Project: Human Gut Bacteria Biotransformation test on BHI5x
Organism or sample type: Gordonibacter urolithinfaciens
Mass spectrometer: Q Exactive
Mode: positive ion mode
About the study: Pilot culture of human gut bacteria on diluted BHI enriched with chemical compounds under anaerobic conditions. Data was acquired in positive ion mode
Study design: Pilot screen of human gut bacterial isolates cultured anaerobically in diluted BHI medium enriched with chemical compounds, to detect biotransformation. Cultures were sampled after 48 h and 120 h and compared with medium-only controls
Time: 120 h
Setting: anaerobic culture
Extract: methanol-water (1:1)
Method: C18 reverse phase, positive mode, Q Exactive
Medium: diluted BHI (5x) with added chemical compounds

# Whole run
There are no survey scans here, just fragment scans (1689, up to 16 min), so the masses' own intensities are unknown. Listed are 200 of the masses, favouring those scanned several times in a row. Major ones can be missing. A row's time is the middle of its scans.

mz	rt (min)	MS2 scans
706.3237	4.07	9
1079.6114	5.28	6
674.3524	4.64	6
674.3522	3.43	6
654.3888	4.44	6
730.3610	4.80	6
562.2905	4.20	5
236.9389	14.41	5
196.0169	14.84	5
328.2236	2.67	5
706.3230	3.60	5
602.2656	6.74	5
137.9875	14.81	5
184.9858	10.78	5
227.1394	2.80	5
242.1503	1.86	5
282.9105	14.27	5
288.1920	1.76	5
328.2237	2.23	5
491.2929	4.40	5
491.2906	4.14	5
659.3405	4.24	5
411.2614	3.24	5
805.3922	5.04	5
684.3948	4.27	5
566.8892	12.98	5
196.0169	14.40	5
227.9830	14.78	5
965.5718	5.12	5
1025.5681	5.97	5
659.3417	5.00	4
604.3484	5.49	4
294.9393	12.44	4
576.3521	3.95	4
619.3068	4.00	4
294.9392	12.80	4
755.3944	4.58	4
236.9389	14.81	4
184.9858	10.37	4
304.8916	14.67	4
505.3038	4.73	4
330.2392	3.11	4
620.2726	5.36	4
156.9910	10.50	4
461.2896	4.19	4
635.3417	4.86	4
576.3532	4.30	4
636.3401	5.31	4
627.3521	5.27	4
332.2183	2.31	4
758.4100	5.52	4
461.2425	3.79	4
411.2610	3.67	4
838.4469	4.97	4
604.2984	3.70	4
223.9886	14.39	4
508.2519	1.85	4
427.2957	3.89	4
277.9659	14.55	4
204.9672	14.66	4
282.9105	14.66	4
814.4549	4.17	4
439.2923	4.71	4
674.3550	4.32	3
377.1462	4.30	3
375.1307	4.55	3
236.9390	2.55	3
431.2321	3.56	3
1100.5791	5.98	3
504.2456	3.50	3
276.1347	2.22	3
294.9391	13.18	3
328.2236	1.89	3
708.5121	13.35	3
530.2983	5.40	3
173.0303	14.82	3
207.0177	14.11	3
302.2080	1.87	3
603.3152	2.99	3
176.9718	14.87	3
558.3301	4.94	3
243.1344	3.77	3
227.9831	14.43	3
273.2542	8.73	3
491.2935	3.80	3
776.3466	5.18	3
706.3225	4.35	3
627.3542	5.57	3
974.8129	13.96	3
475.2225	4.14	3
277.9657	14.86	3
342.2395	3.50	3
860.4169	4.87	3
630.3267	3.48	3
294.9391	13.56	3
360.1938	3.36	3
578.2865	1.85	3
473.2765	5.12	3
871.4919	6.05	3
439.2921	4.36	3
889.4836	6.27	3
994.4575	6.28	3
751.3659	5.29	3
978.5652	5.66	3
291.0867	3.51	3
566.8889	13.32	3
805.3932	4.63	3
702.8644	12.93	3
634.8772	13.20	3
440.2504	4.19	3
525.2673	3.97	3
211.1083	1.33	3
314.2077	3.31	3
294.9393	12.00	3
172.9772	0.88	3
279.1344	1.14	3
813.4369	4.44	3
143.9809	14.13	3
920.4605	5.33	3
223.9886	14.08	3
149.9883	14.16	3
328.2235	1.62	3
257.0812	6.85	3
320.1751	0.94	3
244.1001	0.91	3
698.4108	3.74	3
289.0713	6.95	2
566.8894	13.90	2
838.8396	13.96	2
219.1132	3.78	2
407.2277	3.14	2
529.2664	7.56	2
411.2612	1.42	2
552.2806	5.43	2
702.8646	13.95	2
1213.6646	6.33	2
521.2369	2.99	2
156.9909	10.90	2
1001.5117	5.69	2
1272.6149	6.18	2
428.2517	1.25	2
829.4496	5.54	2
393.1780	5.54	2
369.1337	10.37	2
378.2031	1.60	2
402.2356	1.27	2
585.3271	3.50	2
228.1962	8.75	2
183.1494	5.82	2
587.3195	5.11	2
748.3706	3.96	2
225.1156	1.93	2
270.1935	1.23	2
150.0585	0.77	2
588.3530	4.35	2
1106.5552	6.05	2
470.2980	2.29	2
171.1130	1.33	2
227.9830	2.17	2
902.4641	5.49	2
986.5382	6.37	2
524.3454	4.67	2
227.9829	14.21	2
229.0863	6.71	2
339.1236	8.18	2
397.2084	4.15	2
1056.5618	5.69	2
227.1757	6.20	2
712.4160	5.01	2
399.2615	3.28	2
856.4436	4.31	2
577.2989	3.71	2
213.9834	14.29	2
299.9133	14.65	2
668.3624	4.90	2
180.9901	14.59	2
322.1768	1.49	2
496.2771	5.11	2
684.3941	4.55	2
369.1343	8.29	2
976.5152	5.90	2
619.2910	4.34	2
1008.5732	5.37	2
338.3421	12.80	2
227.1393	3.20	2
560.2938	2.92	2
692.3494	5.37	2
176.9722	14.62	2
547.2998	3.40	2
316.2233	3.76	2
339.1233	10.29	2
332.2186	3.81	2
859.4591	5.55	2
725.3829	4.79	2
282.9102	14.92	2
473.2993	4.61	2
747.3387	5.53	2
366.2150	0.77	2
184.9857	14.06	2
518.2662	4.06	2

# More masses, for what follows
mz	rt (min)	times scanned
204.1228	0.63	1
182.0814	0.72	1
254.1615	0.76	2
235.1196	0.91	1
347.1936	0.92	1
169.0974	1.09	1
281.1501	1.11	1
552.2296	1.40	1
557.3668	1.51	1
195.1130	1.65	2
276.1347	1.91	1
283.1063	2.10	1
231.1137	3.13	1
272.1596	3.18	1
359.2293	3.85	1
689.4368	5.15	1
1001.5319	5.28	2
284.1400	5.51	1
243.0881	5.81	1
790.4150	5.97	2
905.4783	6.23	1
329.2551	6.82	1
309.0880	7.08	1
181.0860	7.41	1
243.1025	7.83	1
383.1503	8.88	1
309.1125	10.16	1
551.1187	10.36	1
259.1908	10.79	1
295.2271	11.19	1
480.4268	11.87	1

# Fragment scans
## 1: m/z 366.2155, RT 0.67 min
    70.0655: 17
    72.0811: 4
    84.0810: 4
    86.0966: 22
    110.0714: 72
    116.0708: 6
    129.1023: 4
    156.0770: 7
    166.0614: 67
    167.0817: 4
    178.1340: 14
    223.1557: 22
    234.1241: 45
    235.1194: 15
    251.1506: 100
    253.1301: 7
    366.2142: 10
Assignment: [M+H]+ of C17H27N5O4; a weak lead is CC(C)CC(N)C(=O)NC(Cc1cnc[nH]1)C(=O)N1CCCC1C(=O)O or something close to it.
Possible structures for C17H27N5O4 [M+H]+ (probability):
  CC(C)CC(N)C(=O)NC(Cc1cnc[nH]1)C(=O)N1CCCC1C(=O)O 0.39
  CCC(C)C(N)C(=O)NC(Cc1cnc[nH]1)C(=O)N1CCCC1C(=O)O 0.17
  not listed 0.44
Peak assignments:
  70.0655: C4H8N+
  72.0811: C4H10N+
  84.0810: C5H10N+
  86.0966: C5H12N+
  110.0714: C5H8N3+
  116.0708: C5H10NO2+
  129.1023: C6H13N2O+
  156.0770: C6H10N3O2+
  166.0614: C7H8N3O2+
  167.0817: C8H11N2O2+ (loss of C9H17N3O2)
  178.1340: C10H16N3+ (loss of C7H12N2O4)
  223.1557: C11H19N4O+ (loss of C6H9NO3)
  234.1241: C12H16N3O2+ (loss of C5H12N2O2)
  235.1194: C11H15N4O2+ (loss of C6H13NO2)
  251.1506: C12H19N4O2+ (loss of C5H9NO2)
  253.1301: C11H17N4O3+ (loss of C6H11NO)
  366.2142: precursor

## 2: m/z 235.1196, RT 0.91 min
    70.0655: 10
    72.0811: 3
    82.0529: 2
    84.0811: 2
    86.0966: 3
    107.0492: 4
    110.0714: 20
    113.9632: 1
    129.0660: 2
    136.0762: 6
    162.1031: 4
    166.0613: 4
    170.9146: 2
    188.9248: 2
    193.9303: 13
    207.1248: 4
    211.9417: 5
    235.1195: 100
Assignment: Likely Cyclo(his-pro), O=C1C(Cc2cnc[nH]2)N=C(O)C2CCCN12 (C11H14N4O2, [M+H]+). Class: Carboxylic acids and derivatives.
Possible structures for C11H14N4O2 [M+H]+ (probability):
  Cyclo(his-pro), O=C1C(Cc2cnc[nH]2)N=C(O)C2CCCN12 0.86
  not listed 0.14
Peak assignments:
  70.0655: C4H8N+ pyrrolinium (proline/pyrrolidine immonium)
  72.0811: C4H10N+ (loss of C7H5N3O2)
  84.0811: C5H10N+ (loss of C6H5N3O2)
  86.0966: C5H12N+ (loss of C6H3N3O2)
  107.0492: C7H7O+ (loss of C4H8N4O)
  110.0714: C5H8N3+ histidine immonium
  129.0660: C5H9N2O2+ (loss of C6H6N2)
  136.0762: C8H10NO+ (loss of C3H5N3O)
  162.1031: C9H12N3+ (loss of C2H3NO2)
  166.0613: C7H8N3O2+ (loss of C4H7N)
  207.1248: C10H15N4O+ (loss of CO)
  235.1195: precursor

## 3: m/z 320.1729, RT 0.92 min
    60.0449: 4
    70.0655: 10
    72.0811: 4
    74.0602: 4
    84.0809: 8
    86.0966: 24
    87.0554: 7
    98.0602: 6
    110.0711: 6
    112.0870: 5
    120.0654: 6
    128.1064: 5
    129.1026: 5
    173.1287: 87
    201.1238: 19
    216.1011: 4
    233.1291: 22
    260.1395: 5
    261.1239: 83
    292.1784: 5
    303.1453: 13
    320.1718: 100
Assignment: Likely N=C(N)NCCCC1NC(=O)C(Cc2ccc(O)cc2)NC1=O or a close isomer (C15H21N5O3, [M+H]+).
Peak assignments:
  60.0449: C2H6NO+
  70.0655: C4H8N+
  72.0811: C4H10N+
  74.0602: C3H8NO+
  84.0809: C5H10N+
  86.0966: C5H12N+
  87.0554: C3H7N2O+
  98.0602: C5H8NO+
  110.0711: C5H8N3+
  112.0870: C5H10N3+
  120.0654: C4H10NO3+
  128.1064: C7H14NO+ (loss of C8H8N4O2)
  129.1026: C6H13N2O+ (loss of C9H9N3O2)
  173.1287: C8H17N2O2+ (loss of C7H5N3O)
  201.1238: C9H17N2O3+ (loss of C6H5N3)
  233.1291: C13H17N2O2+ (loss of C2H5N3O)
  260.1395: C14H18N3O2+ (loss of CH4N2O)
  261.1239: C14H17N2O3+ (loss of CH5N3)
  303.1453: C15H19N4O3+ (loss of NH3)
  320.1718: precursor

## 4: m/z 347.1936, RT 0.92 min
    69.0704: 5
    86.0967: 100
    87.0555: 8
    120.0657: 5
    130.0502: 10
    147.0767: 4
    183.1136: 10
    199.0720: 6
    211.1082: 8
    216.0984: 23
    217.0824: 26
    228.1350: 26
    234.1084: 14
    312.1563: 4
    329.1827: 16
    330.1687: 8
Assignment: [M+H]+ of C14H26N4O6; a weak lead is Ile-Asn-Thr, CCC(C)C(N)C(=O)NC(CC(N)=O)C(=O)NC(C(=O)O)C(C)O or something close to it. Class: Polypeptides.
Possible structures for C14H26N4O6 [M+H]+ (probability):
  Ile-Asn-Thr, CCC(C)C(N)C(=O)NC(CC(N)=O)C(=O)NC(C(=O)O)C(C)O 0.42
  Leu-Asn-Thr, CC(C)CC(N)C(=O)NC(CC(N)=O)C(=O)NC(C(=O)O)C(C)O 0.07
  not listed 0.51
Peak assignments:
  69.0704: C5H9+
  86.0967: C5H12N+
  87.0555: C3H7N2O+
  120.0657: C4H10NO3+
  130.0502: C5H8NO3+
  147.0767: C5H11N2O3+
  183.1136: C9H15N2O2+ (loss of C5H12N2O4)
  199.0720: C8H11N2O4+ (loss of C6H16N2O2)
  211.1082: C10H15N2O3+ (loss of C4H12N2O3)
  216.0984: C8H14N3O4+ (loss of C6H13NO2)
  217.0824: C8H13N2O5+ (loss of C6H14N2O)
  228.1350: C10H18N3O3+ (loss of C4H9NO3)
  234.1084: C8H16N3O5+ (loss of C6H11NO)
  312.1563: C14H22N3O5+ (loss of H2O + NH3)
  329.1827: C14H25N4O5+ (loss of H2O)

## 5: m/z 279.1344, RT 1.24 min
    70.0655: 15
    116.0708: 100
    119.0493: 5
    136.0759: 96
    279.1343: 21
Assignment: [M+H]+ of tyrosyl-proline (C14H18N2O4); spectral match. c1(CC(N)C(=O)N2CCCC2C(=O)O)ccc(O)cc1. Compound class: Organic acids and derivatives / Carboxylic acids and derivatives.
Peak assignments:
  70.0655: C4H8N+ pyrrolinium (proline/pyrrolidine immonium)
  116.0708: C5H10NO2+ (loss of C9H9NO2)
  119.0493: C8H7O+ (loss of C6H12N2O3)
  136.0759: C8H10NO+ tyrosine immonium
  279.1343: precursor

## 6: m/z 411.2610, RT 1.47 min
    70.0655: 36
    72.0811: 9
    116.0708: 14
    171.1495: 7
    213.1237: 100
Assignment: Likely CC(C)C(N)C(=O)NC(C(=O)N1CCCC1C(=O)N1CCCC1C(=O)O)C(C)C or a close isomer (C20H34N4O5, [M+H]+). Class: Polypeptides.
Peak assignments:
  70.0655: C4H8N+
  72.0811: C4H10N+
  116.0708: C5H10NO2+
  171.1495: C9H19N2O+
  213.1237: C10H17N2O3+ (loss of C10H18N2O2)

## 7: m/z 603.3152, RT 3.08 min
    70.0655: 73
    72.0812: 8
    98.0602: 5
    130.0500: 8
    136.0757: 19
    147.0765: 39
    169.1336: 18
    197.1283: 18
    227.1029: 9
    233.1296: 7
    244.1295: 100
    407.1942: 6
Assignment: Likely CC(C)C(N)C(=O)N1CCCC1C(=O)NC(Cc1ccc(O)cc1)C(=O)N1CCCC1C(=O)NC(CCC(N)=O)C(=O)O or a close isomer (C29H42N6O8, [M+H]+). Class: Polypeptides.
Peak assignments:
  70.0655: C4H8N+
  72.0812: C4H10N+
  98.0602: C5H8NO+
  130.0500: C5H8NO3+
  136.0757: C8H10NO+
  147.0765: C5H11N2O3+
  169.1336: C9H17N2O+
  197.1283: C10H17N2O2+
  227.1029: C10H15N2O4+
  233.1296: C13H17N2O2+
  244.1295: C10H18N3O4+

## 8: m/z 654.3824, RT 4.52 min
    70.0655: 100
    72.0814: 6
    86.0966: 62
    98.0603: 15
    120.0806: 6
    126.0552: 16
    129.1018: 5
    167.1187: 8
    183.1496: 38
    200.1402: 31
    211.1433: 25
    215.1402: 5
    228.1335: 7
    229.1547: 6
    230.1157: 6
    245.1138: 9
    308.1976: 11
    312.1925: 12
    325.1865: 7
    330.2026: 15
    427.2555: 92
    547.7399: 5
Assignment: [M+H]+ of C30H51N7O9; a weak lead is CCC(C)C(NC(=O)C(N)CC(N)=O)C(=O)N1CCCC1C(=O)N1CCCC1C(=O)NC(CC(C)C)C(=O)NC(C(=O)O)C(C)O or something close to it. Class: Polypeptides.
Peak assignments:
  70.0655: C4H8N+
  72.0814: C4H10N+
  86.0966: C5H12N+
  98.0603: C5H8NO+
  120.0806: C8H10N+
  126.0552: C6H8NO2+
  129.1018: C6H13N2O+
  167.1187: C9H15N2O+
  183.1496: C10H19N2O+
  200.1402: C9H18N3O2+
  211.1433: C9H17N5O+•
  215.1402: C10H19N2O3+
  229.1547: C11H21N2O3+
  230.1157: C10H12N7+
  245.1138: C10H17N2O5+
  308.1976: C16H26N3O3+
  330.2026: C15H28N3O5+
  427.2555: C20H35N4O6+

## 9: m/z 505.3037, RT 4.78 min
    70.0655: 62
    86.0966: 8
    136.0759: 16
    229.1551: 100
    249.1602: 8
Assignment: [M+H]+ of C26H40N4O6; a weak lead is CCC(C)C(NC(=O)C1CCCN1C(=O)C(NC(=O)C(N)Cc1ccc(O)cc1)C(C)CC)C(=O)O or something close to it.
Peak assignments:
  70.0655: C4H8N+
  86.0966: C5H12N+
  136.0759: C8H10NO+
  229.1551: C11H21N2O3+
  249.1602: C14H21N2O2+

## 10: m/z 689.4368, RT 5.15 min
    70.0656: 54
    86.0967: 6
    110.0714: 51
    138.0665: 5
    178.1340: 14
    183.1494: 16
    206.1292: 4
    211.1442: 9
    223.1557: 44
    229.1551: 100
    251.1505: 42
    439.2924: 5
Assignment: [M+H]+ of C34H56N8O7; a weak lead is CC(C)CC(NC(=O)C1CCCN1C(=O)C(CC(C)C)NC(=O)C1CCCN1C(=O)C(CC(C)C)NC(=O)C(N)Cc1cnc[nH]1)C(=O)O or something close to it.
Possible structures for C34H56N8O7 [M+H]+ (probability):
  CC(C)CC(NC(=O)C1CCCN1C(=O)C(CC(C)C)NC(=O)C1CCCN1C(=O)C(CC(C)C)NC(=O)C(N)Cc1cnc[nH]1)C(=O)O 0.31
  CC(C)CC(N)C(=O)NC(Cc1cnc[nH]1)C(=O)NC(CC(C)C)C(=O)N1CCCC1C(=O)NC(CC(C)C)C(=O)N1CCCC1C(=O)O 0.04
  not listed 0.65
Peak assignments:
  70.0656: C4H8N+
  86.0967: C5H12N+
  110.0714: C5H8N3+
  138.0665: C6H8N3O+
  178.1340: C10H16N3+
  183.1494: C10H19N2O+
  206.1292: C11H16N3O+
  211.1442: C11H19N2O2+
  223.1557: C11H19N4O+
  229.1551: C11H21N2O3+
  251.1505: C12H19N4O2+

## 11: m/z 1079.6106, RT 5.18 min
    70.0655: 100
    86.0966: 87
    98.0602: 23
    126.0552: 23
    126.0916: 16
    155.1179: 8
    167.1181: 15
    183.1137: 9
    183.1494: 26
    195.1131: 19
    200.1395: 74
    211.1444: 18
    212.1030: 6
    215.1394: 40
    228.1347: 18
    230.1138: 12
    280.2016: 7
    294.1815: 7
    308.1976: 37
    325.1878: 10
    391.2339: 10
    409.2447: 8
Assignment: [M+H]+ of C49H82N12O15; a weak lead is CCC(C)C(NC(=O)C(N)CC(N)=O)C(=O)N1CCCC1C(=O)N1CCCC1C(=O)NC(CC(C)C)C(=O)NC(C(=O)NC(CCC(N)=O)C(=O)NC(C(=O)N1CCCC1C(=O)NC(C(=O)O)C(C)C)C(C)O)C(C)O or something close to it.
Possible structures for C49H82N12O15 [M+H]+ (probability):
  CCC(C)C(NC(=O)C(N)CC(N)=O)C(=O)N1CCCC1C(=O)N1CCCC1C(=O)NC(CC(C)C)C(=O)NC(C(=O)NC(CCC(N)=O)C(=O)NC(C(=O)N1CCCC1C(=O)NC(C(=O)O)C(C)C)C(C)O)C(C)O 0.25
  not listed 0.75
Peak assignments:
  70.0655: C4H8N+
  86.0966: C5H12N+
  98.0602: C5H8NO+
  126.0552: C6H8NO2+
  126.0916: C7H12NO+
  155.1179: C8H15N2O+
  167.1181: C9H15N2O+
  183.1137: C9H15N2O2+
  183.1494: C10H19N2O+
  195.1131: C10H15N2O2+
  200.1395: C9H18N3O2+
  211.1444: C11H19N2O2+
  212.1030: C9H14N3O3+
  215.1394: C10H19N2O3+
  228.1347: C10H18N3O3+
  230.1138: C9H16N3O4+
  280.2016: C15H26N3O2+
  294.1815: C15H24N3O3+
  308.1976: C16H26N3O3+

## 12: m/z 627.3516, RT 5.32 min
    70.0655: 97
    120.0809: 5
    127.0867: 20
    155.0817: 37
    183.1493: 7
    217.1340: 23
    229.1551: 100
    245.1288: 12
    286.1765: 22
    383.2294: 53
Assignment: Likely Isoleucine, L-prolyl-phenylalanyl-prolylglycyl-prolyl-, CCC(C)C(NC(=O)C1CCCN1C(=O)CNC(=O)C1CCCN1C(=O)C(Cc1ccccc1)NC(=O)C1CCCN1)C(=O)O or a close isomer (C32H46N6O7, [M+H]+). Class: Polypeptides.
Peak assignments:
  70.0655: C4H8N+
  120.0809: C8H10N+
  127.0867: C6H11N2O+
  155.0817: C7H11N2O2+
  183.1493: C10H19N2O+
  217.1340: C13H17N2O+
  229.1551: C11H21N2O3+
  245.1288: C14H17N2O2+
  286.1765: C13H24N3O4+
  383.2294: C18H31N4O5+

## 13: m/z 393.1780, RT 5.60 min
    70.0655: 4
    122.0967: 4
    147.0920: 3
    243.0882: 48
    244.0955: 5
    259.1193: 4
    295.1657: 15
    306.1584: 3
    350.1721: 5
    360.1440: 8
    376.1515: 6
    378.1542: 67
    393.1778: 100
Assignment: Likely Cc1cc2c(cc1C)N(CC(O)C(O)C(O)CO)c1[nH]c(=O)[nH]c(=O)c1N2C (C18H24N4O6, [M+H]+).
Possible structures for C18H24N4O6 [M+H]+ (probability):
  Cc1cc2c(cc1C)N(CC(O)C(O)C(O)CO)c1[nH]c(=O)[nH]c(=O)c1N2C 0.72
  not listed 0.28
Peak assignments:
  70.0655: C4H8N+
  122.0967: C8H12N+
  147.0920: C9H11N2+
  243.0882: C12H11N4O2+ (loss of C6H14O4)
  259.1193: C13H15N4O2+ (loss of C5H10O4)
  295.1657: C15H23N2O4+ (loss of C3H2N2O2)
  350.1721: C17H24N3O5+ (loss of HNCO)
  360.1440: C17H20N4O5+•
  376.1515: C18H22N3O6+ (loss of NH3)
  378.1542: C17H22N4O6+•
  393.1778: precursor

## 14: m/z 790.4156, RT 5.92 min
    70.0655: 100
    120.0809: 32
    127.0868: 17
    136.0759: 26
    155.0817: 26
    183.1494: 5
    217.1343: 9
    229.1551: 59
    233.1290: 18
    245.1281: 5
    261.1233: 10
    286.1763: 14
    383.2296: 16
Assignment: [M+H]+ of C41H55N7O9; a weak lead is CCC(C)C(NC(=O)C1CCCN1C(=O)CNC(=O)C1CCCN1C(=O)C(Cc1ccccc1)NC(=O)C1CCCN1C(=O)C(N)Cc1ccc(O)cc1)C(=O)O or something close to it.
Peak assignments:
  70.0655: C4H8N+
  120.0809: C8H10N+
  127.0868: C6H11N2O+
  136.0759: C8H10NO+
  155.0817: C7H11N2O2+
  183.1494: C10H19N2O+
  217.1343: C13H17N2O+
  229.1551: C11H21N2O3+
  233.1290: C13H17N2O2+
  245.1281: C14H17N2O2+
  261.1233: C14H17N2O3+
  286.1763: C13H24N3O4+
  383.2296: C18H31N4O5+

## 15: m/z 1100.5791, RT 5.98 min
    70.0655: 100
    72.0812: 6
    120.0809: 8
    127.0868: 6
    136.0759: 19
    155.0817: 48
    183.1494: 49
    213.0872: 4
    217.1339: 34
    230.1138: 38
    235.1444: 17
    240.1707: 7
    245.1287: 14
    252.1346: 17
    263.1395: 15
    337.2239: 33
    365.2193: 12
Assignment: [M+H]+ of C55H77N11O13; a weak lead is CCC(C)C(NC(=O)C1CCCN1C(=O)CNC(=O)C1CCCN1C(=O)C(Cc1ccccc1)NC(=O)C1CCCN1C(=O)C(Cc1ccc(O)cc1)NC(=O)C(N)C(C)C)C(=O)N1CCCC1C(=O)NC(CC(N)=O)C(=O)O or something close to it. Class: Carboxylic acids and derivatives.
Peak assignments:
  70.0655: C4H8N+
  72.0812: C4H10N+
  120.0809: C8H10N+
  127.0868: C6H11N2O+
  136.0759: C8H10NO+
  155.0817: C7H11N2O2+
  183.1494: C10H19N2O+
  213.0872: C9H13N2O4+
  217.1339: C13H17N2O+
  230.1138: C9H16N3O4+
  235.1444: C13H19N2O2+
  240.1707: C12H22N3O2+
  245.1287: C14H17N2O2+
  252.1346: C12H18N3O3+
  263.1395: C14H19N2O3+
  337.2239: C17H29N4O3+

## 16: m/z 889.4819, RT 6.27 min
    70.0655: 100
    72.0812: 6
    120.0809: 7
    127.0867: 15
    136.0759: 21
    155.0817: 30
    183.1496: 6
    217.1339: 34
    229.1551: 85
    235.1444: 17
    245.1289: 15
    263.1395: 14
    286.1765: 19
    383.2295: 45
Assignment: [M+H]+ of C46H64N8O10; a weak lead is CCC(C)C(NC(=O)C1CCCN1C(=O)CNC(=O)C1CCCN1C(=O)C(Cc1ccccc1)NC(=O)C1CCCN1C(=O)C(Cc1ccc(O)cc1)NC(=O)C(N)C(C)C)C(=O)O or something close to it. Class: Carboxylic acids and derivatives.
Possible structures for C46H64N8O10 [M+H]+ (probability):
  CCC(C)C(NC(=O)C1CCCN1C(=O)CNC(=O)C1CCCN1C(=O)C(Cc1ccccc1)NC(=O)C1CCCN1C(=O)C(Cc1ccc(O)cc1)NC(=O)C(N)C(C)C)C(=O)O 0.23
  CCC(C)C(NC(=O)C1CCCN1C(=O)CNC(=O)C1CCCN1C(=O)C(Cc1ccccc1)NC(=O)C1CCCN1C(=O)C(NC(=O)C(N)Cc1ccc(O)cc1)C(C)C)C(=O)O (in silico) 0.03
  not listed 0.74
Peak assignments:
  70.0655: C4H8N+
  72.0812: C4H10N+
  120.0809: C8H10N+
  127.0867: C6H11N2O+
  136.0759: C8H10NO+
  155.0817: C7H11N2O2+
  183.1496: C10H19N2O+
  217.1339: C13H17N2O+
  229.1551: C11H21N2O3+
  235.1444: C13H19N2O2+
  245.1289: C14H17N2O2+
  263.1395: C14H19N2O3+
  286.1765: C13H24N3O4+

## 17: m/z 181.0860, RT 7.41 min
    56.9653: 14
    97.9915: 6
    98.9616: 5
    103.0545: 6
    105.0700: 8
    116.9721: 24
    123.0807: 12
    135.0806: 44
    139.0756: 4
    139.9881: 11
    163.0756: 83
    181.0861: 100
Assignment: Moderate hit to 1-acetyl-2,4-dimethoxybenzene, COc1ccc(C(C)=O)c(OC)c1; C10H12O3 as [M+H]+. The formula is firmer than the structure. (Organooxygen compounds).
Peak assignments:
  103.0545: C8H7+ (loss of C2H6O3)
  105.0700: C8H9+ (loss of C2H4O3)
  135.0806: C9H11O+ (loss of CH2O2)
  139.0756: C8H11O2+ (loss of C2H2O)
  163.0756: C10H11O2+ (loss of H2O)
  181.0861: precursor

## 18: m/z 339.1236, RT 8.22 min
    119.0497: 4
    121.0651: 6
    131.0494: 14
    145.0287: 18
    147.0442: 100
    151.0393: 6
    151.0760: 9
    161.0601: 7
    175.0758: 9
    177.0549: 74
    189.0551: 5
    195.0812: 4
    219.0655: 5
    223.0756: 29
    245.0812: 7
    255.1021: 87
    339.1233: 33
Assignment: Putatively Demethoxycurcumin (C20H18O5, [M+H]+): COc1cc(C=CC(=O)CC(=O)C=Cc2ccc(O)cc2)ccc1O. Class: Diarylheptanoids.
Peak assignments:
  119.0497: C8H7O+
  121.0651: C8H9O+
  131.0494: C9H7O+
  145.0287: C9H5O2+ (loss of C11H14O3)
  147.0442: C9H7O2+ coumaroyl acylium
  151.0393: C8H7O3+ (loss of C12H12O2)
  151.0760: C9H11O2+ (loss of C11H8O3)
  161.0601: C10H9O2+ (loss of C10H10O3)
  175.0758: C11H11O2+ (loss of C9H8O3)
  177.0549: C10H9O3+ feruloyl acylium
  189.0551: C11H9O3+ (loss of C9H10O2)
  195.0812: C14H11O+ (loss of C6H8O4)
  219.0655: C12H11O4+ (loss of C8H8O)
  223.0756: C15H11O2+ (loss of C5H8O3)
  255.1021: C16H15O3+ (loss of C4H4O2)
  339.1233: precursor

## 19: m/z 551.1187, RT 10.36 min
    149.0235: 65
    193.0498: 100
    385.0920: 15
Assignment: Likely O=C(O)c1ccc(C(=O)OCCOC(=O)c2ccc(C(=O)OCCOC(=O)c3ccc(C(=O)O)cc3)cc2)cc1 (C28H22O12, [M+H]+). Class: Carboxylic acids and derivatives.
Possible structures for C28H22O12 [M+H]+ (probability):
  O=C(O)c1ccc(C(=O)OCCOC(=O)c2ccc(C(=O)OCCOC(=O)c3ccc(C(=O)O)cc3)cc2)cc1 0.74
  not listed 0.26
Peak assignments:
  149.0235: C8H5O3+
  193.0498: C10H9O4+
  385.0920: C20H17O8+ (loss of C8H6O4)

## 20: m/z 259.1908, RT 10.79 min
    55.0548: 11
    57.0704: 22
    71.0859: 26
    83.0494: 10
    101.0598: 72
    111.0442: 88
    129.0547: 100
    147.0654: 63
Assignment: Likely Mono(2-ethylhexyl) adipate, CCCCC(CC)COC(=O)CCCCC(=O)O or a close isomer (C14H26O4, [M+H]+). Class: Fatty Acyls.
Possible structures for C14H26O4 [M+H]+ (probability):
  Mono(2-ethylhexyl) adipate, CCCCC(CC)COC(=O)CCCCC(=O)O 0.40
  Diisobutyl adipate, CC(C)COC(=O)CCCCC(=O)OCC(C)C 0.04
  not listed 0.56
Peak assignments:
  55.0548: C4H7+
  57.0704: C4H9+
  71.0859: C5H11+ (loss of C9H16O4)
  83.0494: C5H7O+ (loss of C9H20O3)
  101.0598: C5H9O2+ (loss of C9H18O2)
  111.0442: C6H7O2+
  129.0547: C6H9O3+ (loss of C8H18O)
  147.0654: C6H11O4+ (loss of C8H16)

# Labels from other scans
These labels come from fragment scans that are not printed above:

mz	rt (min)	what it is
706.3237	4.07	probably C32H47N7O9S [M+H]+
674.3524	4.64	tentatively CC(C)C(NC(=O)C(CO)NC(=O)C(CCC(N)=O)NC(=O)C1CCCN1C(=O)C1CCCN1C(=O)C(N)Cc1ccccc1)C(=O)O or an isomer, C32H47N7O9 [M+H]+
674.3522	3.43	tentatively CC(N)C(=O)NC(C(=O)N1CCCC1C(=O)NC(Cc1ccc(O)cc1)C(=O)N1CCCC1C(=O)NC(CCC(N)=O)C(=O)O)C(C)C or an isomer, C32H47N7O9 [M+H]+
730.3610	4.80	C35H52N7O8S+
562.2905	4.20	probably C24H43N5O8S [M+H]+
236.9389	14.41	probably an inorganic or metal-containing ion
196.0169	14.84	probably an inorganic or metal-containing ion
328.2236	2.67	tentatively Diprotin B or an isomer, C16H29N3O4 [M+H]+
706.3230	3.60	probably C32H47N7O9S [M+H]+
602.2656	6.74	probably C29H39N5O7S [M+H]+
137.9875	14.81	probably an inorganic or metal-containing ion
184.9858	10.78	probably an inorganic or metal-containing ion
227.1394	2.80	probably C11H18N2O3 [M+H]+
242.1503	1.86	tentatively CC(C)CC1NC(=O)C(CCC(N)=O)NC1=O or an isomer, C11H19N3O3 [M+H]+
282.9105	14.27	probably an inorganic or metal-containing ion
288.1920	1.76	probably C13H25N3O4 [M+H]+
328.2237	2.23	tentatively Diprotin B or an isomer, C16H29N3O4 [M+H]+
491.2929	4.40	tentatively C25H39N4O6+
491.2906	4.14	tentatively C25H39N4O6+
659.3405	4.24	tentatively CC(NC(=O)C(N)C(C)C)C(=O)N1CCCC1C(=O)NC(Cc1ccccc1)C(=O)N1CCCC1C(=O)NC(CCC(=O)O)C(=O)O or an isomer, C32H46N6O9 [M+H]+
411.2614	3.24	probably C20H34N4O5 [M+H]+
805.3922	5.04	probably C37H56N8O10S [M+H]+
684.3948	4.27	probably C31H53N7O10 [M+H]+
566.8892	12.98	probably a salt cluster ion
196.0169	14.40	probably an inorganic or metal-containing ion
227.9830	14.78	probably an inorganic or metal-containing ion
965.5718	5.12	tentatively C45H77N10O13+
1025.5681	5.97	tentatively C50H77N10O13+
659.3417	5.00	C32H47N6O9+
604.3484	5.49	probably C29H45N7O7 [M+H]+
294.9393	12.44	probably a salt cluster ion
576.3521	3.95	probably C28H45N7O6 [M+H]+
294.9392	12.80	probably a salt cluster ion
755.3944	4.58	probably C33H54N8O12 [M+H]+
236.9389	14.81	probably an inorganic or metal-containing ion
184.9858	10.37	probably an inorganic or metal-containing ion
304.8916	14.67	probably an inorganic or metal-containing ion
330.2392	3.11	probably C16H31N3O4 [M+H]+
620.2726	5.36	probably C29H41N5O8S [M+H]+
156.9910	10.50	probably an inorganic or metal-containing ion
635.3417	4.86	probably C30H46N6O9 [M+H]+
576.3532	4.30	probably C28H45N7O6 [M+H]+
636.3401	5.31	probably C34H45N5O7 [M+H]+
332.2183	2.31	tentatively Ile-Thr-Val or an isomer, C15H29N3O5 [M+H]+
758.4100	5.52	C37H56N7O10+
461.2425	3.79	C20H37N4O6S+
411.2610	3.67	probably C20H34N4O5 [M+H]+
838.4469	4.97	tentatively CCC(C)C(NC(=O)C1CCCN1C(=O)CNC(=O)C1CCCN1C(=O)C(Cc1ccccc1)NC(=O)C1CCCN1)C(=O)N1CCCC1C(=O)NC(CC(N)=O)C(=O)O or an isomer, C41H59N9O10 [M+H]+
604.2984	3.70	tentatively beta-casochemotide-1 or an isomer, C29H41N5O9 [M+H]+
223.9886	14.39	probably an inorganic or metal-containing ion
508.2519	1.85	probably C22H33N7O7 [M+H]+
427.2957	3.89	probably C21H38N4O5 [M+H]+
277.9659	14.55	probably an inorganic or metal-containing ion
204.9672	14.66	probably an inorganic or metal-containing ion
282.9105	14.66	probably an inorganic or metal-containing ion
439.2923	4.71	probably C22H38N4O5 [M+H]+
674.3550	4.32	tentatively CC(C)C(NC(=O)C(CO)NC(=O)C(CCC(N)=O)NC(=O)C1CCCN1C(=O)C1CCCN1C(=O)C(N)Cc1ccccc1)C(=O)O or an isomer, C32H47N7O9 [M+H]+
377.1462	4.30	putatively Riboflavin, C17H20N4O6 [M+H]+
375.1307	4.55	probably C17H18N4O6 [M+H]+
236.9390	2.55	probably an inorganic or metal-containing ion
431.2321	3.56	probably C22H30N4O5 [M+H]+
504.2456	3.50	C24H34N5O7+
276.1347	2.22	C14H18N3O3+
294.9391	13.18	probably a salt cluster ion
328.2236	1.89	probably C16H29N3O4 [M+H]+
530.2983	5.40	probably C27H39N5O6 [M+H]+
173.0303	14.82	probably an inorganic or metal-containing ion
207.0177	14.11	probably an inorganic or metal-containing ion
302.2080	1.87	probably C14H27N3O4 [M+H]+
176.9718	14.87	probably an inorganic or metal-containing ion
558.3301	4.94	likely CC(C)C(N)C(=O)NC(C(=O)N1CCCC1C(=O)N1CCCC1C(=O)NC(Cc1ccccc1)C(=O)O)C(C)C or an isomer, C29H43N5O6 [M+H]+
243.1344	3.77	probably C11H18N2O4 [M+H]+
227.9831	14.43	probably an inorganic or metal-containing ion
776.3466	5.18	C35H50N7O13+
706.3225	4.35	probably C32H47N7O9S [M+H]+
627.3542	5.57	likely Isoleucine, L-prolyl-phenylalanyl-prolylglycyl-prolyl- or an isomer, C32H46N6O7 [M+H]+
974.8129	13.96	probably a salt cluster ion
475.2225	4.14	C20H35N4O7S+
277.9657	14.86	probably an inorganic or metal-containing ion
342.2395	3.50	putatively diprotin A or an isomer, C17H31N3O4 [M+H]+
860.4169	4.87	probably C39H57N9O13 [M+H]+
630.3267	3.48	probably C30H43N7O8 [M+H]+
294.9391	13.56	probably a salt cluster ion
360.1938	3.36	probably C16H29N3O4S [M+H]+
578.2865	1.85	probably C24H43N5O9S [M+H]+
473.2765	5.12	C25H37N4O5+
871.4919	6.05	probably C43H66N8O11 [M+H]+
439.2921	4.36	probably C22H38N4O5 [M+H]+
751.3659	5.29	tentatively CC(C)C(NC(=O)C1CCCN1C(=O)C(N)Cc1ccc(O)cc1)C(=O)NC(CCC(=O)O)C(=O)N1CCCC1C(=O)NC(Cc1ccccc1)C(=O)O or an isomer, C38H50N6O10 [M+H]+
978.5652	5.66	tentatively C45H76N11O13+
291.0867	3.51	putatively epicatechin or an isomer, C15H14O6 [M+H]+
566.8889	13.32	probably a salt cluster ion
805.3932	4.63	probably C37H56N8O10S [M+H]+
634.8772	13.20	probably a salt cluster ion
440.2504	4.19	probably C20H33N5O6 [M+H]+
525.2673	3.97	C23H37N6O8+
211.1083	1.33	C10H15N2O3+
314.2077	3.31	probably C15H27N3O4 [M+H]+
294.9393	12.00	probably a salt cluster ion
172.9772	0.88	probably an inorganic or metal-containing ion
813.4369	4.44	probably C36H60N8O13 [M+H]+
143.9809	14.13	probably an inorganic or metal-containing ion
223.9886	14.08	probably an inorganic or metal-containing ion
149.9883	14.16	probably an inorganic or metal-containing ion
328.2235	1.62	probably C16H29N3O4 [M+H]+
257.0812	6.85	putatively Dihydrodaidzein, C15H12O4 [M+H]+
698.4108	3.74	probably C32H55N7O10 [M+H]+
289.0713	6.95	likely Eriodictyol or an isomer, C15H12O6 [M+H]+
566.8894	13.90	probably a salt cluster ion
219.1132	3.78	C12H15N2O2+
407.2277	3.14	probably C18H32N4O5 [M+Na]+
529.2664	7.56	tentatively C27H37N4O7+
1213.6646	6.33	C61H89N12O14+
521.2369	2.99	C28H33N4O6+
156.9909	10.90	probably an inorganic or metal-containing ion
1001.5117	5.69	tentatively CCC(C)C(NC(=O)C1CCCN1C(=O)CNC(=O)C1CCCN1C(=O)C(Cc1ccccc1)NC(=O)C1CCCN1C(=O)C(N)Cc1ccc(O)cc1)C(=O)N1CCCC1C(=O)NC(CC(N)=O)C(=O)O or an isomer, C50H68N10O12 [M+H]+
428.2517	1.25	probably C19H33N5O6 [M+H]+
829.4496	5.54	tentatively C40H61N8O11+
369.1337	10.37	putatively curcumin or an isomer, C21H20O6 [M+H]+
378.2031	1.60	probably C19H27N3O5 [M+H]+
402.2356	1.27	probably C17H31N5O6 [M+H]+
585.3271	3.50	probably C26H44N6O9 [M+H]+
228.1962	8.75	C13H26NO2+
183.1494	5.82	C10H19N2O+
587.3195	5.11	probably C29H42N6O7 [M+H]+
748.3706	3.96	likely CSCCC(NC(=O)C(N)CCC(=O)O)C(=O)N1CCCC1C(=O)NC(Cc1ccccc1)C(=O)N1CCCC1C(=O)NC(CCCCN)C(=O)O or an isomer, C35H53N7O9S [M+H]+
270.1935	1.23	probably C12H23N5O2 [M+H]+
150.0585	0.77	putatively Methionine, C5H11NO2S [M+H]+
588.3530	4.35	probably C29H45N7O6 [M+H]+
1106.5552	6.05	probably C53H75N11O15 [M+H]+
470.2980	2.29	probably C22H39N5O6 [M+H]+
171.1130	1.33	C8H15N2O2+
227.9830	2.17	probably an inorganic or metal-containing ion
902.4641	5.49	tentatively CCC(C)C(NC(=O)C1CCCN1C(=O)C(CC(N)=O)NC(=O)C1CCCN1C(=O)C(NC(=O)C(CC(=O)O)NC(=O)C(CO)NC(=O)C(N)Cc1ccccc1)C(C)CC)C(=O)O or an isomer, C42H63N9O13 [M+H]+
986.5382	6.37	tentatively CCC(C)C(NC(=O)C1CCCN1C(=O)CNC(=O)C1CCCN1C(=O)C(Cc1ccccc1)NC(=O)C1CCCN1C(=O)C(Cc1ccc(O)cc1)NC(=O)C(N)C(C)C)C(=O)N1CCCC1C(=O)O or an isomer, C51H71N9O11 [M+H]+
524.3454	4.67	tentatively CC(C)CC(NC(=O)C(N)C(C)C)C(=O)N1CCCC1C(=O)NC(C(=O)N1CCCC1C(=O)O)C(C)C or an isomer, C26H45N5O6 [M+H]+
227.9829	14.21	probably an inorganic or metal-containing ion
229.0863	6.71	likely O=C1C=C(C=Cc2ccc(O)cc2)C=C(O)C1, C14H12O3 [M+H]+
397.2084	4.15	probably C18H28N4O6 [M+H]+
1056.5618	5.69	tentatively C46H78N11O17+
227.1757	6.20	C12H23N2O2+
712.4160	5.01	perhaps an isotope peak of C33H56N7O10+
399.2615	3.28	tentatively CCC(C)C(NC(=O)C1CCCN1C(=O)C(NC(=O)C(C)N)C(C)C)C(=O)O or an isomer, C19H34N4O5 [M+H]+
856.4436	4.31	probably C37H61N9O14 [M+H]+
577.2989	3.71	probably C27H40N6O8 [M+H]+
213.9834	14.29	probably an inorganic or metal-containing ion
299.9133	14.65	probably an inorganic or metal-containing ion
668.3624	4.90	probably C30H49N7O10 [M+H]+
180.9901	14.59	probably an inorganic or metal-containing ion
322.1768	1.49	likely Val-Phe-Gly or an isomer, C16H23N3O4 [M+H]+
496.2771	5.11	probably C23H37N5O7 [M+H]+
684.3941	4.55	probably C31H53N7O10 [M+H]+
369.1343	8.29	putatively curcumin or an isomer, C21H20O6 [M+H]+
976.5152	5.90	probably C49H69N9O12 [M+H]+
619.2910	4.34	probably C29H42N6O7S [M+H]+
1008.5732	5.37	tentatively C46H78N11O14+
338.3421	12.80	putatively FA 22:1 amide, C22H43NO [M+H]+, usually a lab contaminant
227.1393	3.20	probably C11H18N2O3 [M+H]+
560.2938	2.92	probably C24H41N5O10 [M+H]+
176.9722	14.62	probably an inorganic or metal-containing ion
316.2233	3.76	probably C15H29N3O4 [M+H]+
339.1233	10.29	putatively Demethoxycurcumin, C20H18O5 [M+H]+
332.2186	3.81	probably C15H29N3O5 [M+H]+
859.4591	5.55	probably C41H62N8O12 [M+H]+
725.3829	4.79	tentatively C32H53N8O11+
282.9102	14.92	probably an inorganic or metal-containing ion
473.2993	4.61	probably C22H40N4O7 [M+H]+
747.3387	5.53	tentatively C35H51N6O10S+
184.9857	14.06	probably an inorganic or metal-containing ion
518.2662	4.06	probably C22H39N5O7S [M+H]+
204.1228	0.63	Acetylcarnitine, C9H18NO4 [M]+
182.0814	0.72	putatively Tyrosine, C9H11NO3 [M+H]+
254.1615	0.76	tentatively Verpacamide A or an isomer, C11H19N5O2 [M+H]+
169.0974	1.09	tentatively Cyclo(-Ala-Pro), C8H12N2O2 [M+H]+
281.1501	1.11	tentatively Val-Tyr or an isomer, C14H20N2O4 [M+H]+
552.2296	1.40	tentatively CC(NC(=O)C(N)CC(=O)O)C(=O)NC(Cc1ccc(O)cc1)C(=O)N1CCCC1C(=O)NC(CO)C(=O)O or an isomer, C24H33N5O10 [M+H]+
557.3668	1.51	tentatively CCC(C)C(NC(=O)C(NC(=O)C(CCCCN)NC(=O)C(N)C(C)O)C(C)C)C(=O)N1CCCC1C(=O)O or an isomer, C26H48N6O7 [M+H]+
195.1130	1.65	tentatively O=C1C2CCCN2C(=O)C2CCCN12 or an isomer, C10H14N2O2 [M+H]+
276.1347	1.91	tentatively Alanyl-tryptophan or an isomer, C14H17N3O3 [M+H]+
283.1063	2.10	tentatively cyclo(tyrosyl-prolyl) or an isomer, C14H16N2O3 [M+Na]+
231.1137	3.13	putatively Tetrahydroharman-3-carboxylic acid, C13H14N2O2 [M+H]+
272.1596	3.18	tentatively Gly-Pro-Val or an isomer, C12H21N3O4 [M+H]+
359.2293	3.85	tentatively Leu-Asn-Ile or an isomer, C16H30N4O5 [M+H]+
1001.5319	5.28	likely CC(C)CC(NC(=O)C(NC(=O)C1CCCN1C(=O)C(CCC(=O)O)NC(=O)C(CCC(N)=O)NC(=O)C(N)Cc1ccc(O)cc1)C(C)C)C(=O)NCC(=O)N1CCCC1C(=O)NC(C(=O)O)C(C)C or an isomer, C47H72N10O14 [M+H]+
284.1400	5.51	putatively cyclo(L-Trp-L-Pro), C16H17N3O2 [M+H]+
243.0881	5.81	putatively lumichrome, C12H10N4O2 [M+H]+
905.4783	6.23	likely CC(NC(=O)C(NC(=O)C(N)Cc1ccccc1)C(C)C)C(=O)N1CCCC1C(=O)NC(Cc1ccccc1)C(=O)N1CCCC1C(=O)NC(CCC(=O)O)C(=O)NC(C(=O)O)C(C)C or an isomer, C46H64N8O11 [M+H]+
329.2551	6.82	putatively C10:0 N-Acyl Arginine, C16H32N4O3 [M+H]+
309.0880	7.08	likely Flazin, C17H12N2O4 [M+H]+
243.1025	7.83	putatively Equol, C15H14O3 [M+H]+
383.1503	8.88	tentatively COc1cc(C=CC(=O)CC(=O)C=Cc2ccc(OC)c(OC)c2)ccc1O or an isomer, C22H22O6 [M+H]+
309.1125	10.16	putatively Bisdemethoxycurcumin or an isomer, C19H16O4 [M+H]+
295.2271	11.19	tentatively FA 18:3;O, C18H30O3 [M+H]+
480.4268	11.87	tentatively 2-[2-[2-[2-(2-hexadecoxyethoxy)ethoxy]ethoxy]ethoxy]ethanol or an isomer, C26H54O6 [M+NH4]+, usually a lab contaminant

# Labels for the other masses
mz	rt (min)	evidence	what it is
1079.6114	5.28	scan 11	tentatively CCC(C)C(NC(=O)C(N)CC(N)=O)C(=O)N1CCCC1C(=O)N1CCCC1C(=O)NC(CC(C)C)C(=O)NC(C(=O)NC(CCC(N)=O)C(=O)NC(C(=O)N1CCCC1C(=O)NC(C(=O)O)C(C)C)C(C)O)C(C)O or an isomer, C49H82N12O15 [M+H]+
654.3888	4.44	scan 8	tentatively CCC(C)C(NC(=O)C(N)CC(N)=O)C(=O)N1CCCC1C(=O)N1CCCC1C(=O)NC(CC(C)C)C(=O)NC(C(=O)O)C(C)O or an isomer, C30H51N7O9 [M+H]+
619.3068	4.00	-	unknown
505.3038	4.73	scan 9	tentatively CCC(C)C(NC(=O)C1CCCN1C(=O)C(NC(=O)C(N)Cc1ccc(O)cc1)C(C)CC)C(=O)O or an isomer, C26H40N4O6 [M+H]+
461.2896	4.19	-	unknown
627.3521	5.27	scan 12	likely Isoleucine, L-prolyl-phenylalanyl-prolylglycyl-prolyl- or an isomer, C32H46N6O7 [M+H]+
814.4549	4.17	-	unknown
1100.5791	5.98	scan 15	tentatively CCC(C)C(NC(=O)C1CCCN1C(=O)CNC(=O)C1CCCN1C(=O)C(Cc1ccccc1)NC(=O)C1CCCN1C(=O)C(Cc1ccc(O)cc1)NC(=O)C(N)C(C)C)C(=O)N1CCCC1C(=O)NC(CC(N)=O)C(=O)O or an isomer, C55H77N11O13 [M+H]+
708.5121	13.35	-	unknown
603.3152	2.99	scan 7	likely CC(C)C(N)C(=O)N1CCCC1C(=O)NC(Cc1ccc(O)cc1)C(=O)N1CCCC1C(=O)NC(CCC(N)=O)C(=O)O or an isomer, C29H42N6O8 [M+H]+
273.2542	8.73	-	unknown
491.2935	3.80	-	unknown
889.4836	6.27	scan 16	tentatively CCC(C)C(NC(=O)C1CCCN1C(=O)CNC(=O)C1CCCN1C(=O)C(Cc1ccccc1)NC(=O)C1CCCN1C(=O)C(Cc1ccc(O)cc1)NC(=O)C(N)C(C)C)C(=O)O or an isomer, C46H64N8O10 [M+H]+
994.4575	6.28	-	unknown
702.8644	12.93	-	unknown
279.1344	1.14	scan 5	putatively tyrosyl-proline, C14H18N2O4 [M+H]+
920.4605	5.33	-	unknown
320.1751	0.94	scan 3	likely N=C(N)NCCCC1NC(=O)C(Cc2ccc(O)cc2)NC1=O or an isomer, C15H21N5O3 [M+H]+
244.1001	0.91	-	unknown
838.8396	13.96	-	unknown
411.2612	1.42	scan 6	likely CC(C)C(N)C(=O)NC(C(=O)N1CCCC1C(=O)N1CCCC1C(=O)O)C(C)C or an isomer, C20H34N4O5 [M+H]+
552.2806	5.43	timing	probably [M+Na]+ of the molecule that gives 530.2983 (C27H39N5O6)
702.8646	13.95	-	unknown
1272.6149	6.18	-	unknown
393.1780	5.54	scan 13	likely Cc1cc2c(cc1C)N(CC(O)C(O)C(O)CO)c1[nH]c(=O)[nH]c(=O)c1N2C, C18H24N4O6 [M+H]+
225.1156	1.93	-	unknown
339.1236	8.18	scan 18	putatively Demethoxycurcumin, C20H18O5 [M+H]+
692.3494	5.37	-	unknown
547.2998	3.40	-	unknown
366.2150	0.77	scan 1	tentatively CC(C)CC(N)C(=O)NC(Cc1cnc[nH]1)C(=O)N1CCCC1C(=O)O or an isomer, C17H27N5O4 [M+H]+
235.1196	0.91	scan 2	likely Cyclo(his-pro), C11H14N4O2 [M+H]+
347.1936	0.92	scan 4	tentatively Ile-Asn-Thr or an isomer, C14H26N4O6 [M+H]+
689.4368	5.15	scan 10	tentatively CC(C)CC(NC(=O)C1CCCN1C(=O)C(CC(C)C)NC(=O)C1CCCN1C(=O)C(CC(C)C)NC(=O)C(N)Cc1cnc[nH]1)C(=O)O or an isomer, C34H56N8O7 [M+H]+
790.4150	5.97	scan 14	tentatively CCC(C)C(NC(=O)C1CCCN1C(=O)CNC(=O)C1CCCN1C(=O)C(Cc1ccccc1)NC(=O)C1CCCN1C(=O)C(N)Cc1ccc(O)cc1)C(=O)O or an isomer, C41H55N7O9 [M+H]+
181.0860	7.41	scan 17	tentatively 1-acetyl-2,4-dimethoxybenzene or an isomer, C10H12O3 [M+H]+
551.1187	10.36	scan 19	likely O=C(O)c1ccc(C(=O)OCCOC(=O)c2ccc(C(=O)OCCOC(=O)c3ccc(C(=O)O)cc3)cc2)cc1, C28H22O12 [M+H]+, usually a lab contaminant
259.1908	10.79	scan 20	likely Mono(2-ethylhexyl) adipate or an isomer, C14H26O4 [M+H]+, usually a lab contaminant

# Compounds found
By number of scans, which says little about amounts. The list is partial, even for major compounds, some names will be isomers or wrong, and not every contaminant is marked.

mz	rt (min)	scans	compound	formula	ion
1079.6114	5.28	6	tentatively CCC(C)C(NC(=O)C(N)CC(N)=O)C(=O)N1CCCC1C(=O)N1CCCC1C(=O)NC(CC(C)C)C(=O)NC(C(=O)NC(CCC(N)=O)C(=O)NC(C(=O)N1CCCC1C(=O)NC(C(=O)O)C(C)C)C(C)O)C(C)O or an isomer	C49H82N12O15	[M+H]+
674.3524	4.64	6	tentatively CC(C)C(NC(=O)C(CO)NC(=O)C(CCC(N)=O)NC(=O)C1CCCN1C(=O)C1CCCN1C(=O)C(N)Cc1ccccc1)C(=O)O or an isomer	C32H47N7O9	[M+H]+
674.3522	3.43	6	tentatively CC(N)C(=O)NC(C(=O)N1CCCC1C(=O)NC(Cc1ccc(O)cc1)C(=O)N1CCCC1C(=O)NC(CCC(N)=O)C(=O)O)C(C)C or an isomer	C32H47N7O9	[M+H]+
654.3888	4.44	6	tentatively CCC(C)C(NC(=O)C(N)CC(N)=O)C(=O)N1CCCC1C(=O)N1CCCC1C(=O)NC(CC(C)C)C(=O)NC(C(=O)O)C(C)O or an isomer	C30H51N7O9	[M+H]+
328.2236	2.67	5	tentatively Diprotin B or an isomer	C16H29N3O4	[M+H]+
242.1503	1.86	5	tentatively CC(C)CC1NC(=O)C(CCC(N)=O)NC1=O or an isomer	C11H19N3O3	[M+H]+
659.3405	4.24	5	tentatively CC(NC(=O)C(N)C(C)C)C(=O)N1CCCC1C(=O)NC(Cc1ccccc1)C(=O)N1CCCC1C(=O)NC(CCC(=O)O)C(=O)O or an isomer	C32H46N6O9	[M+H]+
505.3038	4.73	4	tentatively CCC(C)C(NC(=O)C1CCCN1C(=O)C(NC(=O)C(N)Cc1ccc(O)cc1)C(C)CC)C(=O)O or an isomer	C26H40N4O6	[M+H]+
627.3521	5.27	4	likely Isoleucine, L-prolyl-phenylalanyl-prolylglycyl-prolyl- or an isomer	C32H46N6O7	[M+H]+
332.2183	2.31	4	tentatively Ile-Thr-Val or an isomer	C15H29N3O5	[M+H]+
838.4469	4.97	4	tentatively CCC(C)C(NC(=O)C1CCCN1C(=O)CNC(=O)C1CCCN1C(=O)C(Cc1ccccc1)NC(=O)C1CCCN1)C(=O)N1CCCC1C(=O)NC(CC(N)=O)C(=O)O or an isomer	C41H59N9O10	[M+H]+
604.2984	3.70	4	tentatively beta-casochemotide-1 or an isomer	C29H41N5O9	[M+H]+
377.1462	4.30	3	putatively Riboflavin	C17H20N4O6	[M+H]+
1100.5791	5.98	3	tentatively CCC(C)C(NC(=O)C1CCCN1C(=O)CNC(=O)C1CCCN1C(=O)C(Cc1ccccc1)NC(=O)C1CCCN1C(=O)C(Cc1ccc(O)cc1)NC(=O)C(N)C(C)C)C(=O)N1CCCC1C(=O)NC(CC(N)=O)C(=O)O or an isomer	C55H77N11O13	[M+H]+
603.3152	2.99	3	likely CC(C)C(N)C(=O)N1CCCC1C(=O)NC(Cc1ccc(O)cc1)C(=O)N1CCCC1C(=O)NC(CCC(N)=O)C(=O)O or an isomer	C29H42N6O8	[M+H]+
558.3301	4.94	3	likely CC(C)C(N)C(=O)NC(C(=O)N1CCCC1C(=O)N1CCCC1C(=O)NC(Cc1ccccc1)C(=O)O)C(C)C or an isomer	C29H43N5O6	[M+H]+
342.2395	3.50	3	putatively diprotin A or an isomer	C17H31N3O4	[M+H]+
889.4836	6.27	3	tentatively CCC(C)C(NC(=O)C1CCCN1C(=O)CNC(=O)C1CCCN1C(=O)C(Cc1ccccc1)NC(=O)C1CCCN1C(=O)C(Cc1ccc(O)cc1)NC(=O)C(N)C(C)C)C(=O)O or an isomer	C46H64N8O10	[M+H]+
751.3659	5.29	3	tentatively CC(C)C(NC(=O)C1CCCN1C(=O)C(N)Cc1ccc(O)cc1)C(=O)NC(CCC(=O)O)C(=O)N1CCCC1C(=O)NC(Cc1ccccc1)C(=O)O or an isomer	C38H50N6O10	[M+H]+
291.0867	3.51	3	putatively epicatechin or an isomer	C15H14O6	[M+H]+
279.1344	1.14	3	putatively tyrosyl-proline	C14H18N2O4	[M+H]+
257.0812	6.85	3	putatively Dihydrodaidzein	C15H12O4	[M+H]+
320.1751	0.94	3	likely N=C(N)NCCCC1NC(=O)C(Cc2ccc(O)cc2)NC1=O or an isomer	C15H21N5O3	[M+H]+
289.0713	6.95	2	likely Eriodictyol or an isomer	C15H12O6	[M+H]+
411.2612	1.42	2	likely CC(C)C(N)C(=O)NC(C(=O)N1CCCC1C(=O)N1CCCC1C(=O)O)C(C)C or an isomer	C20H34N4O5	[M+H]+
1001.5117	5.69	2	tentatively CCC(C)C(NC(=O)C1CCCN1C(=O)CNC(=O)C1CCCN1C(=O)C(Cc1ccccc1)NC(=O)C1CCCN1C(=O)C(N)Cc1ccc(O)cc1)C(=O)N1CCCC1C(=O)NC(CC(N)=O)C(=O)O or an isomer	C50H68N10O12	[M+H]+
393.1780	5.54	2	likely Cc1cc2c(cc1C)N(CC(O)C(O)C(O)CO)c1[nH]c(=O)[nH]c(=O)c1N2C	C18H24N4O6	[M+H]+
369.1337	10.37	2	putatively curcumin or an isomer	C21H20O6	[M+H]+
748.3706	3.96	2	likely CSCCC(NC(=O)C(N)CCC(=O)O)C(=O)N1CCCC1C(=O)NC(Cc1ccccc1)C(=O)N1CCCC1C(=O)NC(CCCCN)C(=O)O or an isomer	C35H53N7O9S	[M+H]+
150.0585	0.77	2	putatively Methionine	C5H11NO2S	[M+H]+
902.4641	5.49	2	tentatively CCC(C)C(NC(=O)C1CCCN1C(=O)C(CC(N)=O)NC(=O)C1CCCN1C(=O)C(NC(=O)C(CC(=O)O)NC(=O)C(CO)NC(=O)C(N)Cc1ccccc1)C(C)CC)C(=O)O or an isomer	C42H63N9O13	[M+H]+
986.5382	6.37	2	tentatively CCC(C)C(NC(=O)C1CCCN1C(=O)CNC(=O)C1CCCN1C(=O)C(Cc1ccccc1)NC(=O)C1CCCN1C(=O)C(Cc1ccc(O)cc1)NC(=O)C(N)C(C)C)C(=O)N1CCCC1C(=O)O or an isomer	C51H71N9O11	[M+H]+
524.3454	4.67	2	tentatively CC(C)CC(NC(=O)C(N)C(C)C)C(=O)N1CCCC1C(=O)NC(C(=O)N1CCCC1C(=O)O)C(C)C or an isomer	C26H45N5O6	[M+H]+
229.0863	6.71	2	likely O=C1C=C(C=Cc2ccc(O)cc2)C=C(O)C1	C14H12O3	[M+H]+
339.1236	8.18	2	putatively Demethoxycurcumin	C20H18O5	[M+H]+
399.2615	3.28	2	tentatively CCC(C)C(NC(=O)C1CCCN1C(=O)C(NC(=O)C(C)N)C(C)C)C(=O)O or an isomer	C19H34N4O5	[M+H]+
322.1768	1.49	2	likely Val-Phe-Gly or an isomer	C16H23N3O4	[M+H]+
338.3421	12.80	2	putatively FA 22:1 amide, usually a lab contaminant	C22H43NO	[M+H]+
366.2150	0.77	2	tentatively CC(C)CC(N)C(=O)NC(Cc1cnc[nH]1)C(=O)N1CCCC1C(=O)O or an isomer	C17H27N5O4	[M+H]+
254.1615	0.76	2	tentatively Verpacamide A or an isomer	C11H19N5O2	[M+H]+
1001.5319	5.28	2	likely CC(C)CC(NC(=O)C(NC(=O)C1CCCN1C(=O)C(CCC(=O)O)NC(=O)C(CCC(N)=O)NC(=O)C(N)Cc1ccc(O)cc1)C(C)C)C(=O)NCC(=O)N1CCCC1C(=O)NC(C(=O)O)C(C)C or an isomer	C47H72N10O14	[M+H]+
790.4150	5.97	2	tentatively CCC(C)C(NC(=O)C1CCCN1C(=O)CNC(=O)C1CCCN1C(=O)C(Cc1ccccc1)NC(=O)C1CCCN1C(=O)C(N)Cc1ccc(O)cc1)C(=O)O or an isomer	C41H55N7O9	[M+H]+
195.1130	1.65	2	tentatively O=C1C2CCCN2C(=O)C2CCCN12 or an isomer	C10H14N2O2	[M+H]+
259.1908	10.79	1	likely Mono(2-ethylhexyl) adipate or an isomer, usually a lab contaminant	C14H26O4	[M+H]+
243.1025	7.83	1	putatively Equol	C15H14O3	[M+H]+
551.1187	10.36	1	likely O=C(O)c1ccc(C(=O)OCCOC(=O)c2ccc(C(=O)OCCOC(=O)c3ccc(C(=O)O)cc3)cc2)cc1, usually a lab contaminant	C28H22O12	[M+H]+
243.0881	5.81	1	putatively lumichrome	C12H10N4O2	[M+H]+
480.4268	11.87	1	tentatively 2-[2-[2-[2-(2-hexadecoxyethoxy)ethoxy]ethoxy]ethoxy]ethanol or an isomer, usually a lab contaminant	C26H54O6	[M+NH4]+
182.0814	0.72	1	putatively Tyrosine	C9H11NO3	[M+H]+
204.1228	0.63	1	Acetylcarnitine	C9H18NO4	[M]+
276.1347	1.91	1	tentatively Alanyl-tryptophan or an isomer	C14H17N3O3	[M+H]+
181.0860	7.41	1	tentatively 1-acetyl-2,4-dimethoxybenzene or an isomer	C10H12O3	[M+H]+
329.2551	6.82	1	putatively C10:0 N-Acyl Arginine	C16H32N4O3	[M+H]+
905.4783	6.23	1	likely CC(NC(=O)C(NC(=O)C(N)Cc1ccccc1)C(C)C)C(=O)N1CCCC1C(=O)NC(Cc1ccccc1)C(=O)N1CCCC1C(=O)NC(CCC(=O)O)C(=O)NC(C(=O)O)C(C)C or an isomer	C46H64N8O11	[M+H]+
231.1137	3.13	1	putatively Tetrahydroharman-3-carboxylic acid	C13H14N2O2	[M+H]+
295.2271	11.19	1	tentatively FA 18:3;O	C18H30O3	[M+H]+
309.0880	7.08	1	likely Flazin	C17H12N2O4	[M+H]+
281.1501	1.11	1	tentatively Val-Tyr or an isomer	C14H20N2O4	[M+H]+
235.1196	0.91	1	likely Cyclo(his-pro)	C11H14N4O2	[M+H]+
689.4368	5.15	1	tentatively CC(C)CC(NC(=O)C1CCCN1C(=O)C(CC(C)C)NC(=O)C1CCCN1C(=O)C(CC(C)C)NC(=O)C(N)Cc1cnc[nH]1)C(=O)O or an isomer	C34H56N8O7	[M+H]+
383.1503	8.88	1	tentatively COc1cc(C=CC(=O)CC(=O)C=Cc2ccc(OC)c(OC)c2)ccc1O or an isomer	C22H22O6	[M+H]+
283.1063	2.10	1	tentatively cyclo(tyrosyl-prolyl) or an isomer	C14H16N2O3	[M+Na]+
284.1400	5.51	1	putatively cyclo(L-Trp-L-Pro)	C16H17N3O2	[M+H]+
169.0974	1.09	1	tentatively Cyclo(-Ala-Pro)	C8H12N2O2	[M+H]+
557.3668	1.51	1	tentatively CCC(C)C(NC(=O)C(NC(=O)C(CCCCN)NC(=O)C(N)C(C)O)C(C)C)C(=O)N1CCCC1C(=O)O or an isomer	C26H48N6O7	[M+H]+
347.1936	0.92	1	tentatively Ile-Asn-Thr or an isomer	C14H26N4O6	[M+H]+
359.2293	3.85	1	tentatively Leu-Asn-Ile or an isomer	C16H30N4O5	[M+H]+
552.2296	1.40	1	tentatively CC(NC(=O)C(N)CC(=O)O)C(=O)NC(Cc1ccc(O)cc1)C(=O)N1CCCC1C(=O)NC(CO)C(=O)O or an isomer	C24H33N5O10	[M+H]+
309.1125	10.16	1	putatively Bisdemethoxycurcumin or an isomer	C19H16O4	[M+H]+
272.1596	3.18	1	tentatively Gly-Pro-Val or an isomer	C12H21N3O4	[M+H]+